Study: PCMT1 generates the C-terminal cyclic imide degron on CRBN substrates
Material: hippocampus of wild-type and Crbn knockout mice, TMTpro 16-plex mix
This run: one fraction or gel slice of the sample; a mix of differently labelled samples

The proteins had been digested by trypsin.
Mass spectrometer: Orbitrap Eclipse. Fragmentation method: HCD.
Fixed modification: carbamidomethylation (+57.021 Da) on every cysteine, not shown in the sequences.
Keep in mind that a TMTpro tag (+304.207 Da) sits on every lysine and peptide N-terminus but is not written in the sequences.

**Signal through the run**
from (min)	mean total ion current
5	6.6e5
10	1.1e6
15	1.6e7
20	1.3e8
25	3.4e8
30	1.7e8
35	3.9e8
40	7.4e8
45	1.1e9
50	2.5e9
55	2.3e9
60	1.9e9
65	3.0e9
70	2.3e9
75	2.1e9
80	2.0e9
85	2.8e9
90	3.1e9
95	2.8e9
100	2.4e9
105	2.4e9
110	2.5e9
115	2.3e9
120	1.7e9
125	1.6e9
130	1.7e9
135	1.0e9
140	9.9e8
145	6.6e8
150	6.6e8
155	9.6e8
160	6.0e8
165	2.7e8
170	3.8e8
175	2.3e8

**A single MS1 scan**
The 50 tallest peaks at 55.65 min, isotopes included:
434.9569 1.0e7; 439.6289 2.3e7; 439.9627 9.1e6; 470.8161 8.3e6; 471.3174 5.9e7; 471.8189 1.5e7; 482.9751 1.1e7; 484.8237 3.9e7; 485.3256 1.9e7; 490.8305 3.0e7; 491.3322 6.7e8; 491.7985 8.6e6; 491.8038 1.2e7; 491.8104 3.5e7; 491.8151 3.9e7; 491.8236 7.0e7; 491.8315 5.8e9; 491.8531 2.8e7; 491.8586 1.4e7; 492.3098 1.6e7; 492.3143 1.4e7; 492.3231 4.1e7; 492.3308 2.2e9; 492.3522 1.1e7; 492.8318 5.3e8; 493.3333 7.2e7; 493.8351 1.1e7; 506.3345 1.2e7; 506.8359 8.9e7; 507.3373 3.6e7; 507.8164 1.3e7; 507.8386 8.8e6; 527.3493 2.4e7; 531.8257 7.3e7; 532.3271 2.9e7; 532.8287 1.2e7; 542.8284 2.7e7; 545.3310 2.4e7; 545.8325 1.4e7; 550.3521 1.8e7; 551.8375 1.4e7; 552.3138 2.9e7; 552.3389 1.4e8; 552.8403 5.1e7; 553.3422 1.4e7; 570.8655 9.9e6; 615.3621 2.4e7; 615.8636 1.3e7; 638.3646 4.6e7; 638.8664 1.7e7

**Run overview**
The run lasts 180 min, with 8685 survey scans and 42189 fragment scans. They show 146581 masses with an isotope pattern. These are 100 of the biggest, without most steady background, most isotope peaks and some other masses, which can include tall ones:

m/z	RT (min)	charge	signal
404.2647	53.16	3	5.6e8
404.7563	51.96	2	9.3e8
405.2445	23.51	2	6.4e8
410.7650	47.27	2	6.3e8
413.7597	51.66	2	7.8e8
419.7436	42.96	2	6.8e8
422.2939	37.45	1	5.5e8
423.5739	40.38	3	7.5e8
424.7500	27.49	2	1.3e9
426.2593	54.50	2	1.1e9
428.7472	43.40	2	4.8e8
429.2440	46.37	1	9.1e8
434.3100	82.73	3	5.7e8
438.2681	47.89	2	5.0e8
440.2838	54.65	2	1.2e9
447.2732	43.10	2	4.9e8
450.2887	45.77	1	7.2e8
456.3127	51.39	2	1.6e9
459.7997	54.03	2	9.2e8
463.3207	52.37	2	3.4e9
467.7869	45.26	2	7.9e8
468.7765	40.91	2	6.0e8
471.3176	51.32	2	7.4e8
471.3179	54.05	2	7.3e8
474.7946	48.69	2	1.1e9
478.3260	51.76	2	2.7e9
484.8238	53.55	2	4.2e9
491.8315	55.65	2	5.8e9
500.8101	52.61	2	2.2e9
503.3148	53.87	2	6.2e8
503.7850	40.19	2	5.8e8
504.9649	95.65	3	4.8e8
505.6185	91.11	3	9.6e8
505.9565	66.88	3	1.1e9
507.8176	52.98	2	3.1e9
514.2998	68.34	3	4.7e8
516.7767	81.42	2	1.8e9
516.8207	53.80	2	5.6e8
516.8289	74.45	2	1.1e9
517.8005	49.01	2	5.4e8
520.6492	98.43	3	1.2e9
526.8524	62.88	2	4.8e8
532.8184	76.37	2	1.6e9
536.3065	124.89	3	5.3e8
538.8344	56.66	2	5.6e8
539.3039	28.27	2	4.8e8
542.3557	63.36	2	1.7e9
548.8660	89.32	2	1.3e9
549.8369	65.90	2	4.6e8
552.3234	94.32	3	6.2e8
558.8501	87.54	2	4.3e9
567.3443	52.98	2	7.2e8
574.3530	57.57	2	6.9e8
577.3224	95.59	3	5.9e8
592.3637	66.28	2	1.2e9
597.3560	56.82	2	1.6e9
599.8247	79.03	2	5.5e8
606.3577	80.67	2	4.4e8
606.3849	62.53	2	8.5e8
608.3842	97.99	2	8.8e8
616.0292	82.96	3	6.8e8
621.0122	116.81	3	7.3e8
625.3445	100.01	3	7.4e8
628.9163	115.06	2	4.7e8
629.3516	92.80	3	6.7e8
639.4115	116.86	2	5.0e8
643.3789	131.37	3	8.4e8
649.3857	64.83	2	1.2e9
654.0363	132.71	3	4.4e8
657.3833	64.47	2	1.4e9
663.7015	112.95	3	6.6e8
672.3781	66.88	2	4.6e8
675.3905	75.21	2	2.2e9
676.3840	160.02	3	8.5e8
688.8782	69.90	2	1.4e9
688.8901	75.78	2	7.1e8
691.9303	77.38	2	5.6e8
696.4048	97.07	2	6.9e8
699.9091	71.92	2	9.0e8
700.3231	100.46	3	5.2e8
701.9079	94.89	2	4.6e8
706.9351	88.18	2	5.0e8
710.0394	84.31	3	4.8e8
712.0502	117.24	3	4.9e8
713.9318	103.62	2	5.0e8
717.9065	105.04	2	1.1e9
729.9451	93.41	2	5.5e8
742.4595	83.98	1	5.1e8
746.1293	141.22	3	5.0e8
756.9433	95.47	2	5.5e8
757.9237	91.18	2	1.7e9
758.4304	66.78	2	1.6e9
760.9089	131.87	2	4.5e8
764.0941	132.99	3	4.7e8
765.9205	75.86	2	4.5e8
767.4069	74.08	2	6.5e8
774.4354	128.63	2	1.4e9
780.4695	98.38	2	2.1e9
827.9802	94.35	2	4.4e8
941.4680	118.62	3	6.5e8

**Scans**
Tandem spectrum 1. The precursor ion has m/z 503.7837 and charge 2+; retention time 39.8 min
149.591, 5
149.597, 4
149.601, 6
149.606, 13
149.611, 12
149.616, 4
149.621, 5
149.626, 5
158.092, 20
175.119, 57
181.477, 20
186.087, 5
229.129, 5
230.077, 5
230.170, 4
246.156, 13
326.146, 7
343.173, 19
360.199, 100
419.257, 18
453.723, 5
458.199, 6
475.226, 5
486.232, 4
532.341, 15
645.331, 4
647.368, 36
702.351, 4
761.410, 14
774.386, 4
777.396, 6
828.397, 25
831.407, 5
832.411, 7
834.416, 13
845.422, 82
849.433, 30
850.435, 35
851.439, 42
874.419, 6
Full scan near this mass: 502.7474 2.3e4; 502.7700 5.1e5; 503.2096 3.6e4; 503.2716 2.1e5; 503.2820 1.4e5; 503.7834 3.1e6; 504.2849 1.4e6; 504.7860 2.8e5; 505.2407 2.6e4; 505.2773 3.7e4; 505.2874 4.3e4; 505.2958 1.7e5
Ion assignments: 360.199 -> y(3), 175.119 -> y(1), 647.368 -> b(4), 158.092 -> y(1)-NH3, 343.173 -> y(3)-NH3, 419.257 -> b(2), 532.341 -> b(3), 761.410 -> b(5), 246.156 -> y(2), 458.199 -> y(4)-NH3, 229.129 -> y(2)-NH3, 186.087 -> internal NA, 475.226 -> y(4), 230.077 -> internal DN, 645.331 -> y(6)
What it could be:
1. GGLDNAR 99%
Source protein: Glutamine synthetase (Glul, P15105)

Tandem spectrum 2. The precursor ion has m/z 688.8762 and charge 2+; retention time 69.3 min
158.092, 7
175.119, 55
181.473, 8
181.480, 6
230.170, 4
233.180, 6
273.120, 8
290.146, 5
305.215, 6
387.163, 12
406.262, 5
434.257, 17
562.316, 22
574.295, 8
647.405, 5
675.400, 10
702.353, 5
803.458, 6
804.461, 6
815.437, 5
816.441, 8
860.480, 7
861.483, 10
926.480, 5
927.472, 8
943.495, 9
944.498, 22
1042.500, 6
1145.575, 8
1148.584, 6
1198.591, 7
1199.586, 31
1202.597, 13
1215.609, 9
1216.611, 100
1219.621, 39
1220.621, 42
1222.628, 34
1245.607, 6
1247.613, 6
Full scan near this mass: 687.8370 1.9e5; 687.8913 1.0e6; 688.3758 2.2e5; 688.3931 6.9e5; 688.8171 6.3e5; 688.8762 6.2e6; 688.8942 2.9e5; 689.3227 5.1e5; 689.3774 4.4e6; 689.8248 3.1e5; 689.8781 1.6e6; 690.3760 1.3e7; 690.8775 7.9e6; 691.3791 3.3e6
Ion assignments: 175.119 -> y(1), 562.316 -> b(2), 434.257 -> b(1), 387.163 -> y(3)-NH3, 675.400 -> b(3), 943.495 -> y(8), 574.295 -> y(5), 273.120 -> y(2)-NH3, 158.092 -> y(1)-NH3, 860.480 -> b(5), 803.458 -> b(4), 305.215 -> tag ion, 290.146 -> y(2), 815.437 -> y(7), 406.262 -> a(1), 702.353 -> y(6), 647.405 -> a(3)
What it could be:
1. EQLQGLNDR 99%
Source protein: Neurofilament medium polypeptide (Nefm, P08553) (or a close relative)

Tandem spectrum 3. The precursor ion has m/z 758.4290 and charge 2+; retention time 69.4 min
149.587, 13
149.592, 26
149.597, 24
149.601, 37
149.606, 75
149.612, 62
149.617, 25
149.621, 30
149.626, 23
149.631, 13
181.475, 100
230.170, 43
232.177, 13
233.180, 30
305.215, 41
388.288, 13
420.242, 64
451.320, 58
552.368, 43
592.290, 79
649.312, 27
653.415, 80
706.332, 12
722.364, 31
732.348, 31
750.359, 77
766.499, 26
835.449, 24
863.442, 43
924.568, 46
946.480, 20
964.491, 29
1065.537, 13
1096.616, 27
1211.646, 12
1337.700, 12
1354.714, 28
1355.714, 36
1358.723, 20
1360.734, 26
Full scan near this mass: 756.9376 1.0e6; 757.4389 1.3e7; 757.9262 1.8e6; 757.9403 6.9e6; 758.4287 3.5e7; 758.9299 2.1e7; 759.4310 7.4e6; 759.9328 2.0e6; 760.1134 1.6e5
Ion assignments: 653.415 -> y(3), 592.290 -> b(3), 750.359 -> b(5), 420.242 -> b(1), 451.320 -> y(1), 924.568 -> y(6), 863.442 -> b(6), 552.368 -> y(2), 305.215 -> tag ion, 722.364 -> a(5), 732.348 -> b(5)-H2O, 964.491 -> b(7), 1096.616 -> y(8), 649.312 -> b(4), 766.499 -> y(4), 835.449 -> a(6), 946.480 -> b(7)-H2O, 1065.537 -> b(8)
What it could be:
1. DGDGTITTK 99%
Source protein: Calmodulin-1 (Calm1, P0DP26)

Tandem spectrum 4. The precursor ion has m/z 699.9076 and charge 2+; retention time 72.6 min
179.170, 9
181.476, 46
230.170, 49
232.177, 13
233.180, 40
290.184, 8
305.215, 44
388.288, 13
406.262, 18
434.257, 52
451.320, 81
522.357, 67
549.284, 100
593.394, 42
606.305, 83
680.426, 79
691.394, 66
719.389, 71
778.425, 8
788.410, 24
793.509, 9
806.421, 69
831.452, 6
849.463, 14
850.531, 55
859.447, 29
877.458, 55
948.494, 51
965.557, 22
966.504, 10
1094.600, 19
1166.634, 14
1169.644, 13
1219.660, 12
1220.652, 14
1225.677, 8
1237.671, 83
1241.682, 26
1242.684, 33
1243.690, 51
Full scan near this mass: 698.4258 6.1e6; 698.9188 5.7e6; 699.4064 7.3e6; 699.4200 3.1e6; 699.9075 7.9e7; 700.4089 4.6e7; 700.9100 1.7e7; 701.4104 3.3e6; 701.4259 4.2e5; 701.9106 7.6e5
Ion assignments: 549.284 -> b(2), 606.305 -> b(3), 451.320 -> y(1), 680.426 -> y(4), 719.389 -> b(4), 806.421 -> b(5), 522.357 -> y(2), 691.394 -> parent-NH3 2+, 877.458 -> b(6), 850.531 -> y(6), 434.257 -> b(1), 948.494 -> b(7), 305.215 -> tag ion, 593.394 -> y(3), 859.447 -> b(6)-H2O, 788.410 -> b(5)-H2O, 965.557 -> y(7), 406.262 -> a(1), 849.463 -> a(6), 793.509 -> y(5), 778.425 -> a(5)
What it could be:
1. EDGISAAK 99%
Source protein: Guanine nucleotide-binding protein G(o) subunit alpha (Gnao1, P18872)

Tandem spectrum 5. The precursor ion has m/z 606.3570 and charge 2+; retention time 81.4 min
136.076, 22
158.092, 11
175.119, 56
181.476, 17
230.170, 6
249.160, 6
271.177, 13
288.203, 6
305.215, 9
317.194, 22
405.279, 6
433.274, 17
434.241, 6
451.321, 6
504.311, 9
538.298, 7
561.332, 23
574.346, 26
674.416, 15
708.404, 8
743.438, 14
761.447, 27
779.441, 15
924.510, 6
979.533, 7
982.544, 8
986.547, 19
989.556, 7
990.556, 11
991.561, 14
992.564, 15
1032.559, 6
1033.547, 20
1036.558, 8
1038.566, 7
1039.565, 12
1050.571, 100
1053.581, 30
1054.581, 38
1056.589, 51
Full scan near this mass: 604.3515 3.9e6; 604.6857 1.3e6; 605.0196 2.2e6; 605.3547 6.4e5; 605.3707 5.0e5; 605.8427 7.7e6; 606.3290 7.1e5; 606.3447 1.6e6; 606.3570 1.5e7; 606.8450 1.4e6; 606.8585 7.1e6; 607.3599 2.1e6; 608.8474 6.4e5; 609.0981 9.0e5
Ion assignments: 175.119 -> y(1), 761.447 -> b(5), 561.332 -> b(3), 136.076 -> imm(Y), 317.194 -> y(5)-H2O 2+, 433.274 -> b(1), 674.416 -> b(4), 779.441 -> y(7), 743.438 -> b(5)-H2O, 271.177 -> y(2)-NH3, 158.092 -> y(1)-NH3, 504.311 -> b(2), 305.215 -> tag ion, 708.404 -> y(6), 538.298 -> y(4), 405.279 -> a(1), 924.510 -> b(6), 288.203 -> y(2), 434.241 -> y(3)-NH3
What it could be:
1. QAGLSYIR 99%
Source protein: ATP synthase F(1) complex subunit epsilon, mitochondrial (Atp5f1e, P56382) (or a close relative)

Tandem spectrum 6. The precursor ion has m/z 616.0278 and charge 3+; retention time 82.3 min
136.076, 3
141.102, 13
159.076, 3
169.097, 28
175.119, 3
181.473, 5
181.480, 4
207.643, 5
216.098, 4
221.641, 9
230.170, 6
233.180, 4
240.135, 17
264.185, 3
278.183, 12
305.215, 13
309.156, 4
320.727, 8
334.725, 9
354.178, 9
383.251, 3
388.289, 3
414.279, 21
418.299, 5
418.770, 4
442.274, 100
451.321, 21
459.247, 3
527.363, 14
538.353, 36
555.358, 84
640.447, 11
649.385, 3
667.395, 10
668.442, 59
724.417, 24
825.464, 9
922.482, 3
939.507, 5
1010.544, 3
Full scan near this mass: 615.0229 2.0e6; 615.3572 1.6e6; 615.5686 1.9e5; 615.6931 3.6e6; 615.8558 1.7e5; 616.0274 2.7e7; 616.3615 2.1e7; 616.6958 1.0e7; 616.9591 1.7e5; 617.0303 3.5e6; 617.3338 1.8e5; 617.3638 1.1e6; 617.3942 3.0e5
Ion assignments: 442.274 -> b(1), 555.358 -> b(2), 668.442 -> b(3), 538.353 -> y(2), 169.097 -> internal PA, 724.417 -> y(4), 451.321 -> y(1), 414.279 -> a(1), 240.135 -> internal PAA, 527.363 -> a(2), 141.102 -> internal PA-CO, 305.215 -> tag ion, 278.183 -> b(2) 2+, 640.447 -> a(3), 667.395 -> y(3), 221.641 -> b(1) 2+, 354.178 -> internal PAAN, 334.725 -> b(3) 2+, 825.464 -> y(5), 939.507 -> y(6), 216.098 -> internal NT, 418.770 -> b(5) 2+, 383.251 -> b(4) 2+, 159.076 -> internal TG, 649.385 -> y(3)-H2O, 1010.544 -> y(7), 922.482 -> y(6)-NH3
What it could be:
1. HLIPAANTGESK 99%
Source protein: 14-3-3 protein epsilon (Ywhae, P62259)

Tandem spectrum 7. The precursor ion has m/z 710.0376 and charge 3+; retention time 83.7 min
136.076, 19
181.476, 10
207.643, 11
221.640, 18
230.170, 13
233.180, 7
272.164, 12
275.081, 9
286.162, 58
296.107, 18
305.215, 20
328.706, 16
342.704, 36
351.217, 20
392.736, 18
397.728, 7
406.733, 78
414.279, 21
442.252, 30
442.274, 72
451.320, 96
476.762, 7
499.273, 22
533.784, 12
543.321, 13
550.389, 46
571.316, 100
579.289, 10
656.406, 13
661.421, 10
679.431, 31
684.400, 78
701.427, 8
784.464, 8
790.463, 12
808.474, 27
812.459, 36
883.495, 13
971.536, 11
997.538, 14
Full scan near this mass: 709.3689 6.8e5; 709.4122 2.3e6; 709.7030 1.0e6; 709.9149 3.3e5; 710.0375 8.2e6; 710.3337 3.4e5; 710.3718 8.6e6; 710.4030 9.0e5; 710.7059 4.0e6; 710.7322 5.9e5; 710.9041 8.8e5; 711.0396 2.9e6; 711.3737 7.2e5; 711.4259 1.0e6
Ion assignments: 571.316 -> b(2), 451.320 -> y(1), 684.400 -> b(3), 406.733 -> b(4) 2+, 442.274 -> b(1), 286.162 -> b(2) 2+, 550.389 -> y(2), 342.704 -> b(3) 2+, 812.459 -> b(4), 679.431 -> y(3), 442.252 -> b(5) 2+, 808.474 -> y(4), 499.273 -> b(6) 2+, 414.279 -> a(1), 305.215 -> tag ion, 136.076 -> imm(Y), 221.640 -> b(1) 2+, 997.538 -> b(6), 883.495 -> b(5), 543.321 -> a(2), 656.406 -> a(3), 790.463 -> y(4)-H2O, 971.536 -> y(5), 579.289 -> b(7) 2+, 661.421 -> y(3)-H2O, 275.081 -> internal NC, 784.464 -> a(4), 397.728 -> b(4)-H2O 2+
What it could be:
1. HELQANCYEEVK 99%
Source protein: Cofilin-1 (Cfl1, P18760)

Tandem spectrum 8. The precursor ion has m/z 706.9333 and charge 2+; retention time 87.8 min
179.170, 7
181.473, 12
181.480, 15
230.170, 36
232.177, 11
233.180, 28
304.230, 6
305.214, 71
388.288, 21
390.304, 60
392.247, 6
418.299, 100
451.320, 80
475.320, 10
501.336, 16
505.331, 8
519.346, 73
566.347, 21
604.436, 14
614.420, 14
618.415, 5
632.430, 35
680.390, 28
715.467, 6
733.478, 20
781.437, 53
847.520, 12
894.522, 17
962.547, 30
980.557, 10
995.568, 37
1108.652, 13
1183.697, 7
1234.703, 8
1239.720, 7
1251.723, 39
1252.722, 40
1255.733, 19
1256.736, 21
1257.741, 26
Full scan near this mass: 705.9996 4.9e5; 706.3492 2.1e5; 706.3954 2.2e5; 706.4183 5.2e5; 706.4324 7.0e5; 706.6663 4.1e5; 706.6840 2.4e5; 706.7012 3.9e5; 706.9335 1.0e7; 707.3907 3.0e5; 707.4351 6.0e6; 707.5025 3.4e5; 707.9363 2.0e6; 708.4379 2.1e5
Ion assignments: 418.299 -> b(1), 451.320 -> y(1), 519.346 -> b(2), 305.214 -> tag ion, 390.304 -> a(1), 781.437 -> y(4), 995.568 -> y(6), 632.430 -> b(3), 962.547 -> b(6), 680.390 -> y(3), 566.347 -> y(2), 733.478 -> b(4), 894.522 -> y(5), 501.336 -> b(2)-H2O, 614.420 -> b(3)-H2O, 604.436 -> a(3), 847.520 -> b(5), 715.467 -> b(4)-H2O
What it could be:
1. ITITNDK 60%
2. ITLTNDK 35%
Mass alone cannot separate the I and L versions.
Source protein: Heat shock cognate 71 kDa protein (Hspa8, P63017) (or a close relative)

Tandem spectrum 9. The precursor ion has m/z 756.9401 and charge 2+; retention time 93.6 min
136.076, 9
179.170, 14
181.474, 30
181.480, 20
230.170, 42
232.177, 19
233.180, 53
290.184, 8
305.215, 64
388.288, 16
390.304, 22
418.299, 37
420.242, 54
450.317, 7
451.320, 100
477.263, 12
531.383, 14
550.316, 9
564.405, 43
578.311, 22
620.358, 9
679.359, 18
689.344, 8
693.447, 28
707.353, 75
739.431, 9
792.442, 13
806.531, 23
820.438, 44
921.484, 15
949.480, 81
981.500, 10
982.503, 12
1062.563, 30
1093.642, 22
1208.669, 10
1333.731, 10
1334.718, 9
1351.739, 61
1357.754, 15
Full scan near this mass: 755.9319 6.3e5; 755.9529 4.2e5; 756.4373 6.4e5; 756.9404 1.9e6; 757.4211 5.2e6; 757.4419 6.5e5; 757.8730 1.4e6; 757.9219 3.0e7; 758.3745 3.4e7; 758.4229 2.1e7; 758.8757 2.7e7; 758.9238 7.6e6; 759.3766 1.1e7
Ion assignments: 451.320 -> y(1), 949.480 -> b(6), 707.353 -> b(4), 305.215 -> tag ion, 420.242 -> b(1), 820.438 -> b(5), 564.405 -> y(2), 1062.563 -> b(7), 693.447 -> y(3), 806.531 -> y(4), 578.311 -> b(3), 1093.642 -> y(7), 679.359 -> a(4), 921.484 -> a(6), 792.442 -> a(5), 477.263 -> b(2), 550.316 -> a(3), 689.344 -> b(4)-H2O
What it could be:
1. DGTELELK 99%
Source protein: Delta(14)-sterol reductase LBR (Lbr, Q3U9G9)

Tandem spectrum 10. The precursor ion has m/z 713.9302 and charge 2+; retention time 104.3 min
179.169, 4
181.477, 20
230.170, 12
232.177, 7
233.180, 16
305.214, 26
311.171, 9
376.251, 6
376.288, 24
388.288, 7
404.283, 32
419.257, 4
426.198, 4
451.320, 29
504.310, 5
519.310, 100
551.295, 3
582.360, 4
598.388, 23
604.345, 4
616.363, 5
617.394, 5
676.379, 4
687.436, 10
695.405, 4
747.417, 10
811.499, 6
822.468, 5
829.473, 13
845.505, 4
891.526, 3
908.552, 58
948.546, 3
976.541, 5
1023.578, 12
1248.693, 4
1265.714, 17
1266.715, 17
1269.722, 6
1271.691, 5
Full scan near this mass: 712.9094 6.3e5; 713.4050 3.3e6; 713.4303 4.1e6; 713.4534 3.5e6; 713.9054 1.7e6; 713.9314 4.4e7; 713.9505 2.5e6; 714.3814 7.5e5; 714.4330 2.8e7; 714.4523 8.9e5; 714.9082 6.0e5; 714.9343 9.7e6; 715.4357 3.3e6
Ion assignments: 519.310 -> b(2), 908.552 -> y(5), 404.283 -> b(1), 451.320 -> y(1), 305.214 -> tag ion, 376.288 -> a(1), 598.388 -> y(2), 829.473 -> b(5), 1023.578 -> y(6), 311.171 -> internal PVN, 811.499 -> y(4), 616.363 -> b(3), 976.541 -> b(6), 695.405 -> y(3)-NH3, 426.198 -> internal DPVN, 948.546 -> a(6), 891.526 -> y(5)-NH3
What it could be:
1. VDPVNFK 90%
Source protein: Alpha globin 1 (Hba-a1, Q91VB8) (or a close relative)

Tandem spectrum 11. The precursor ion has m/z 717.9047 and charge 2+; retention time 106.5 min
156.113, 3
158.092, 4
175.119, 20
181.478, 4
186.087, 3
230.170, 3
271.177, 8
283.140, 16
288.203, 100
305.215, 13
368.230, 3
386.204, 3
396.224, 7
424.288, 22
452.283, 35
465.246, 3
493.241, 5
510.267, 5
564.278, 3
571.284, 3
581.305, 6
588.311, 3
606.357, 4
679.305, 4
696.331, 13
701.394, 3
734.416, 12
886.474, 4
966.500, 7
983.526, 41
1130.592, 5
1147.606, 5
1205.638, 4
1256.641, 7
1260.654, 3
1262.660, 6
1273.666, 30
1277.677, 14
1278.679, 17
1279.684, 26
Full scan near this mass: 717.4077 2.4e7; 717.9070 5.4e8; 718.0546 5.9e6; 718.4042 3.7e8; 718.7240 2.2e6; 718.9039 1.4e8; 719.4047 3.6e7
Ion assignments: 288.203 -> y(2), 983.526 -> y(9), 452.283 -> b(1), 424.288 -> a(1), 175.119 -> y(1), 283.140 -> internal PGQ, 305.215 -> tag ion, 734.416 -> b(4), 271.177 -> y(2)-NH3, 966.500 -> y(9)-NH3, 396.224 -> internal PGQL, 581.305 -> internal PGQLNA, 510.267 -> internal PGQLN, 1147.606 -> b(8), 158.092 -> y(1)-NH3, 606.357 -> b(3), 886.474 -> y(8), 571.284 -> y(5)-NH3, 701.394 -> y(6), 588.311 -> y(5), 186.087 -> internal GQ, 386.204 -> y(3)-NH3
What it could be:
1. FPGQLNADLR 99%
Source protein: Tubulin beta-4A chain (Tubb4a, Q9D6F9) (or a close relative)

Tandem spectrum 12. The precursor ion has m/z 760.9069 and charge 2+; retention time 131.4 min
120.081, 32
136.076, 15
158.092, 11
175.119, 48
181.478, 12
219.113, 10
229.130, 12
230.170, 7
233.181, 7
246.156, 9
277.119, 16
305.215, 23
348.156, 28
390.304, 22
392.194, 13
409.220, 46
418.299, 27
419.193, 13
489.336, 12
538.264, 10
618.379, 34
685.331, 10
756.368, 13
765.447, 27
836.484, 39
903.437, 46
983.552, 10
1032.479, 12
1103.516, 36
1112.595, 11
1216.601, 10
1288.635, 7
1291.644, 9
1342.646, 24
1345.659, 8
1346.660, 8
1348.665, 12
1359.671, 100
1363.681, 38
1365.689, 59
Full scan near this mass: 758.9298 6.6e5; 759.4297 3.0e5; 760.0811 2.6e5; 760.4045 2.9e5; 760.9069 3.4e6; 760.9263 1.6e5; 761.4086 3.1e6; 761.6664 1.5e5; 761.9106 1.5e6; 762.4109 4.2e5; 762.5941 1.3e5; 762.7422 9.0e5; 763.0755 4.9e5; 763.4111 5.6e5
Ion assignments: 175.119 -> y(1), 903.437 -> y(7), 409.220 -> y(3), 836.484 -> b(5), 1103.516 -> y(9), 618.379 -> b(3), 120.081 -> imm(F), 348.156 -> internal AEF, 418.299 -> b(1), 765.447 -> b(4), 305.215 -> tag ion, 390.304 -> a(1), 277.119 -> internal EF, 136.076 -> imm(Y), 419.193 -> internal AEFA, 392.194 -> y(3)-NH3, 756.368 -> y(6), 229.130 -> y(2)-NH3, 489.336 -> b(2), 1032.479 -> y(8), 158.092 -> y(1)-NH3, 1112.595 -> b(7), 538.264 -> y(4), 983.552 -> b(6), 219.113 -> internal FA, 685.331 -> y(5), 246.156 -> y(2)
What it could be:
1. IAEFAFEYAR 99%
Source protein: Isocitrate dehydrogenase [NAD] subunit alpha, mitochondrial (Idh3a, Q9D6R2)

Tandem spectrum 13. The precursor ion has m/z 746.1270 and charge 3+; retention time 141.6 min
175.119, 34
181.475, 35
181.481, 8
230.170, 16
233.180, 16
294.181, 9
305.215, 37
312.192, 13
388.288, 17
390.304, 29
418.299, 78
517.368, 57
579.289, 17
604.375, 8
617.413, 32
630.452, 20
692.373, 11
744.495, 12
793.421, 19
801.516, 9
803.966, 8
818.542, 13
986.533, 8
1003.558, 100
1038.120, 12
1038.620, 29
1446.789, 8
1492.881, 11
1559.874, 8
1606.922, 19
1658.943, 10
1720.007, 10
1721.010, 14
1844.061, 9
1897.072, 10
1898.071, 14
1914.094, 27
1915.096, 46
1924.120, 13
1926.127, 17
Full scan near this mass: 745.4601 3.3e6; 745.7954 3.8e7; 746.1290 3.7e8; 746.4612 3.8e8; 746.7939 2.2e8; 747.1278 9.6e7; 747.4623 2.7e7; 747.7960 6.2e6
Ion assignments: 1003.558 -> y(8), 418.299 -> b(1), 517.368 -> b(2), 305.215 -> tag ion, 175.119 -> y(1), 617.413 -> b(6) 2+, 390.304 -> a(1), 630.452 -> b(3), 1606.922 -> y(11), 793.421 -> y(6), 579.289 -> y(4), 1721.010 -> y(12) isotope, 312.192 -> internal PIT, 744.495 -> b(4), 692.373 -> y(5), 1492.881 -> y(10), 1720.007 -> y(12), 294.181 -> internal PIT-H2O, 801.516 -> b(5), 986.533 -> y(8)-NH3, 803.966 -> y(11) 2+, 604.375 -> internal NGK
What it could be:
1. LVINGKPITIFQER 99%
Source protein: Glyceraldehyde-3-phosphate dehydrogenase (Gapdh, P16858)

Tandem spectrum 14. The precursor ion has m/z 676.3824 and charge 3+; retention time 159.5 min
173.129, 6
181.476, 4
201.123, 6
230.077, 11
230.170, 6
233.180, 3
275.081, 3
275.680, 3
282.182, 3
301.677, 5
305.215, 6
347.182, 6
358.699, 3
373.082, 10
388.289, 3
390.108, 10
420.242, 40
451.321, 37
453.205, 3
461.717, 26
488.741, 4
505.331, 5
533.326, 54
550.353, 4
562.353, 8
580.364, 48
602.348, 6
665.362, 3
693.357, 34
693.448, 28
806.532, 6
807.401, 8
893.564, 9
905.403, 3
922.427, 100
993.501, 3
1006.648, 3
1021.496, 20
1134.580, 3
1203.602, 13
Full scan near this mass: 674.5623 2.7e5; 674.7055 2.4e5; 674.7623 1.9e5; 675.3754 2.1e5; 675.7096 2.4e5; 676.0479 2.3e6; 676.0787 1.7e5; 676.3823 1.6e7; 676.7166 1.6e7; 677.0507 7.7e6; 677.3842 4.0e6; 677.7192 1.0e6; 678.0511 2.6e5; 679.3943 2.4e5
Ion assignments: 922.427 -> b(5), 533.326 -> b(2), 580.364 -> y(2), 420.242 -> b(1), 451.321 -> y(1), 693.357 -> b(3), 693.448 -> y(3), 1021.496 -> b(6), 1203.602 -> b(8)-H2O, 230.077 -> internal ND, 390.108 -> internal CND, 893.564 -> y(5), 562.353 -> y(2)-H2O, 807.401 -> b(4), 305.215 -> tag ion, 201.123 -> internal LS, 173.129 -> internal LS-CO, 806.532 -> y(4), 505.331 -> a(2), 665.362 -> a(3), 275.081 -> internal CN, 1006.648 -> y(6), 993.501 -> a(6), 905.403 -> b(5)-NH3, 1134.580 -> b(7)
What it could be:
1. DICNDVLSLLEK 99%
Source protein: 14-3-3 protein zeta/delta (Ywhaz, P63101)

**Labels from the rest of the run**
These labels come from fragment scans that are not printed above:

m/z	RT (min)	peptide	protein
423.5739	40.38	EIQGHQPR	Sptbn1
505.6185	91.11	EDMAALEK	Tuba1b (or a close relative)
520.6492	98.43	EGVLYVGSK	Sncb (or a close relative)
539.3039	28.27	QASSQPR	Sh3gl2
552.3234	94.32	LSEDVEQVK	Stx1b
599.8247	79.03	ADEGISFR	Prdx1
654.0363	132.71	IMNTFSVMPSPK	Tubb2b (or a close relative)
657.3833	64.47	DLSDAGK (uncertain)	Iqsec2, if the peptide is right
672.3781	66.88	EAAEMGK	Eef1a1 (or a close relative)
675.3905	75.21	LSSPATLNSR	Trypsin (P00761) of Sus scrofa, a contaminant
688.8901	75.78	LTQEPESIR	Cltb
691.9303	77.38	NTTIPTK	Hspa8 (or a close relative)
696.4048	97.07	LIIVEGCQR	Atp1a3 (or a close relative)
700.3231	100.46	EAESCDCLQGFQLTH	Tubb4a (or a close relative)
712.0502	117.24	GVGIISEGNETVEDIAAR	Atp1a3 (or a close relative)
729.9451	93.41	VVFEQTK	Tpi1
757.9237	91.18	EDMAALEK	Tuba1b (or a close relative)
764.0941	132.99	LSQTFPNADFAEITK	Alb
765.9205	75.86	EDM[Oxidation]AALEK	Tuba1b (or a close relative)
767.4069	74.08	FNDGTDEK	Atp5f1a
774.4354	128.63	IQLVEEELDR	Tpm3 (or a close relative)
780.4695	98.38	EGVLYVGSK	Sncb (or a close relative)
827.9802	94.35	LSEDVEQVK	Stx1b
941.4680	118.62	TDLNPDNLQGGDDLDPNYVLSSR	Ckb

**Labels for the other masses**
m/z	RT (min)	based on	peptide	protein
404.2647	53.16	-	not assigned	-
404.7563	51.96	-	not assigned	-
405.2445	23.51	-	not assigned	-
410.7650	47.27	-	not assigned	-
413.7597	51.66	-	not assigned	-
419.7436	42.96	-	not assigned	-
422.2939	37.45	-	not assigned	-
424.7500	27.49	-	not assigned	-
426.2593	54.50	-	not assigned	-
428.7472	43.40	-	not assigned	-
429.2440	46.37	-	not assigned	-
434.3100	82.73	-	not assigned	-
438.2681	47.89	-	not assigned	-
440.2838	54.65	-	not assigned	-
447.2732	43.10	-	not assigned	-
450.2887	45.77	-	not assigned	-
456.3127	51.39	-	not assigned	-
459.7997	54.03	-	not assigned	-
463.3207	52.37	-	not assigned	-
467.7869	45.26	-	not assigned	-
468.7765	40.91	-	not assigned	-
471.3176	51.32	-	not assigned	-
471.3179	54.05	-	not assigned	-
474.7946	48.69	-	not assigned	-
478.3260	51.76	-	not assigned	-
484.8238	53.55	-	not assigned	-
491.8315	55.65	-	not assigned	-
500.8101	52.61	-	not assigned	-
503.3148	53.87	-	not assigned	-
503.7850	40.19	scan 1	GGLDNAR	Glul
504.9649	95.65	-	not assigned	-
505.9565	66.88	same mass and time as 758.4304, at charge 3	DGDGTITTK	Calm1
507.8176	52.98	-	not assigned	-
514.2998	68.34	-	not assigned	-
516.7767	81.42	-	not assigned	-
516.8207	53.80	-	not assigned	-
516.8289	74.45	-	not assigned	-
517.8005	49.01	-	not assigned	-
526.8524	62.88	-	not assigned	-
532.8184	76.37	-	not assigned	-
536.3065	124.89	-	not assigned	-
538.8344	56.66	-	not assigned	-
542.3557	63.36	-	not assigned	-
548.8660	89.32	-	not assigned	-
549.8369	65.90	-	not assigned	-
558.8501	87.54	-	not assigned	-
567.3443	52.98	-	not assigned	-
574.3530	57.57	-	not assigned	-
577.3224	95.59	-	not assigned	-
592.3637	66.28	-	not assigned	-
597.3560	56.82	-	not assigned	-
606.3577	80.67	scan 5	QAGLSYIR	Atp5f1e (or a close relative)
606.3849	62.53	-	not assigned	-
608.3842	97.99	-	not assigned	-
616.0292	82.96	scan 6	HLIPAANTGESK	Ywhae
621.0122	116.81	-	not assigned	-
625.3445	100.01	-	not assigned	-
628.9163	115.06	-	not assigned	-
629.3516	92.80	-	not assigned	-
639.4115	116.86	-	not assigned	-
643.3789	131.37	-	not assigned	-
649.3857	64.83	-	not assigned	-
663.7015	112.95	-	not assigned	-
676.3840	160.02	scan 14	DICNDVLSLLEK	Ywhaz
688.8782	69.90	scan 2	EQLQGLNDR	Nefm (or a close relative)
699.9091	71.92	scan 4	EDGISAAK	Gnao1
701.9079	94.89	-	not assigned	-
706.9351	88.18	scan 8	ITITNDK (I or L uncertain)	Hspa8 (or a close relative)
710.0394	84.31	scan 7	HELQANCYEEVK	Cfl1
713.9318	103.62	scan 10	VDPVNFK	Hba-a1 (or a close relative)
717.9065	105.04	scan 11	FPGQLNADLR	Tubb4a (or a close relative)
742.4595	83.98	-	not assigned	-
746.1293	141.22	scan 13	LVINGKPITIFQER	Gapdh
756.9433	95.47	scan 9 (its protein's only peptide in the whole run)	DGTELELK	Lbr (rests on one peptide)
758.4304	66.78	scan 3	DGDGTITTK	Calm1
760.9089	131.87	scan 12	IAEFAFEYAR	Idh3a

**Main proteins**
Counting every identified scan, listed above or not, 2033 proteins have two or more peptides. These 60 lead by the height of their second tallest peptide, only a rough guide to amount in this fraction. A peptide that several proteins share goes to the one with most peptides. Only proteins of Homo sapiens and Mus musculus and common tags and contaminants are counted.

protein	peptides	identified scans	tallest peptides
Tubulin alpha-1B chain (Tuba1b, P05213) (or a close relative)	26	240	1.7e9 1.5e9 9.9e8
Heat shock cognate 71 kDa protein (Hspa8, P63017)	20	95	1.1e9 9.8e8 5.6e8
Actin, cytoplasmic 2 (Actg1, P63260)	27	123	6.5e8 5.3e8 1.1e8
Tubulin beta-4A chain (Tubb4a, Q9D6F9)	27	204	1.1e9 5.2e8 4.1e8
Sodium/potassium-transporting ATPase subunit alpha-3 (Atp1a3, Q6PIC6)	20	49	6.9e8 4.9e8 6.0e7
Tubulin beta-2B chain (Tubb2b, Q9CWF2)	5	105	4.4e8 3.9e8 7.1e6
Beta-synuclein (Sncb, Q91ZZ3)	5	64	2.1e9 3.9e8 7.8e6
Vesicle-fusing ATPase (Nsf, P46460)	13	38	3.8e8 3.8e8 1.9e8
Triosephosphate isomerase (Tpi1, P17751)	12	64	5.5e8 3.7e8 1.3e8
Albumin (Alb, P07724)	16	89	4.7e8 3.6e8 2.3e8
Neurofilament medium polypeptide (Nefm, P08553)	20	54	1.4e9 3.5e8 3.2e8
Endophilin-A1 (Sh3gl2, Q62420)	6	34	4.8e8 2.8e8 2.6e8
ATP synthase F(1) complex subunit alpha, mitochondrial (Atp5f1a, Q03265)	16	55	6.5e8 2.5e8 2.2e8
Microtubule-associated protein 2 (Map2, P20357)	20	30	4.0e8 2.4e8 1.1e8
Peroxiredoxin-1 (Prdx1, P35700)	3	14	5.5e8 2.3e8 9.7e7
Neurofilament heavy polypeptide (Nefh, P19246)	7	10	2.9e8 2.3e8 3.3e6
Sodium/potassium-transporting ATPase subunit beta-2 (Atp1b2, P14231)	11	31	2.8e8 2.1e8 1.0e8
Syntaxin-1B (Stx1b, P61264)	8	31	6.2e8 1.8e8 1.3e8
Myristoylated alanine-rich C-kinase substrate (Marcks, P26645)	8	16	3.3e8 1.8e8 1.1e7
Glyceraldehyde-3-phosphate dehydrogenase (Gapdh, P16858)	18	113	5.0e8 1.6e8 3.6e7
Malate dehydrogenase, cytoplasmic (Mdh1, P14152)	4	24	5.3e8 1.6e8 1.6e6
Peroxiredoxin-6 (Prdx6, O08709)	5	22	2.7e8 1.5e8 8.4e7
Spectrin alpha chain, non-erythrocytic 1 (Sptan1, P16546)	48	120	2.1e8 1.4e8 1.3e8
ATP synthase F(1) complex catalytic subunit beta, mitochondrial (Atp5f1b, P56480)	18	97	2.6e8 1.4e8 9.6e7
Sodium/potassium-transporting ATPase subunit alpha-2 (Atp1a2, Q6PIE5)	8	51	4.0e8 1.4e8 2.1e7
Pyruvate dehydrogenase E1 component subunit beta, mitochondrial (Pdhb, Q9D051)	8	31	1.6e8 1.4e8 2.6e7
Glutathione S-transferase Mu 1 (Gstm1, P10649)	10	27	2.1e8 1.4e8 1.2e8
Calbindin (Calb1, P12658)	4	20	3.0e8 1.4e8 2.1e6
Glial fibrillary acidic protein (Gfap, P03995)	10	19	1.5e8 1.4e8 8.2e7
Glutamine synthetase (Glul, P15105)	7	11	5.8e8 1.3e8 1.2e8
Tropomyosin alpha-3 chain (Tpm3, P21107)	3	45	1.4e9 1.2e8 2.2e6
Vimentin (Vim, P20152)	9	22	2.6e8 1.2e8 2.5e7
Ubiquitin-like modifier-activating enzyme 1 (Uba1, Q02053)	8	21	2.3e8 1.2e8 5.8e7
Stress-70 protein, mitochondrial (Hspa9, P38647)	9	20	1.2e8 1.2e8 5.1e7
Homer protein homolog 3 (Homer3, Q99JP6)	9	16	1.3e8 1.2e8 2.4e7
Excitatory amino acid transporter 1 (Slc1a3, P56564)	6	11	1.6e8 1.2e8 5.3e6
Hepatoma-derived growth factor (Hdgf, P51859)	5	9	3.0e8 1.2e8 7.6e6
Microtubule-associated protein 1A (Map1a, Q9QYR6)	21	41	1.8e8 1.1e8 9.7e7
Spectrin beta chain (Sptbn2, Q68FG2)	20	37	1.4e8 1.1e8 8.2e7
Heat shock protein HSP 90-alpha (Hsp90aa1, P07901)	12	37	4.0e8 1.1e8 9.9e7
Hexokinase-1 (Hk1, P17710)	12	27	2.6e8 1.1e8 7.0e7
Nucleolin (Ncl, P09405)	6	11	1.4e8 1.1e8 8.6e7
Alpha globin 1 (Hba-a1, Q91VB8)	13	40	5.0e8 1.0e8 8.9e6
Synaptojanin-1 (Synj1, Q8CHC4)	11	17	1.1e8 1.0e8 8.7e7
Neurotrimin (Ntm, Q99PJ0)	3	15	1.2e8 9.9e7 9.9e6
Glycogen phosphorylase, brain form (Pygb, Q8CI94)	13	14	2.3e8 9.8e7 4.9e7
Spectrin beta chain, non-erythrocytic 1 (Sptbn1, Q62261)	33	77	7.5e8 9.7e7 7.7e7
Cytochrome c oxidase subunit 5A, mitochondrial (Cox5a, P12787)	4	30	2.0e8 9.7e7 1.3e7
Neurofilament light polypeptide (Nefl, P08551)	13	27	1.7e8 9.5e7 8.5e7
Neuronal membrane glycoprotein M6-a (Gpm6a, P35802)	3	12	1.4e8 9.5e7 1.7e7
Synaptic vesicle glycoprotein 2B (Sv2b, Q8BG39)	5	24	9.9e7 9.4e7 2.2e7
Clathrin heavy chain 1 (Cltc, Q68FD5)	34	84	3.6e8 9.2e7 8.5e7
Calcium/calmodulin-dependent protein kinase type II subunit alpha (Camk2a, P11798)	7	32	2.2e8 8.9e7 1.6e7
Splicing factor, proline- and glutamine-rich (Sfpq, Q8VIJ6)	8	13	1.2e8 8.7e7 2.2e7
WD repeat-containing protein 1 (Wdr1, O88342)	5	12	1.2e8 8.6e7 6.9e7
Synapsin-1 (Syn1, O88935)	15	65	1.3e8 8.5e7 3.2e7
Excitatory amino acid transporter 2 (Slc1a2, P43006)	9	18	2.0e8 8.5e7 1.7e7
Prelamin-A/C (Lmna, P48678)	9	13	9.1e7 8.5e7 1.3e7
Hemoglobin subunit beta-1 (Hbb-b1, P02088)	16	41	2.1e8 8.4e7 4.6e7
S-adenosylhomocysteine hydrolase-like protein 1 (Ahcyl1, Q80SW1)	9	21	1.5e8 8.2e7 2.7e7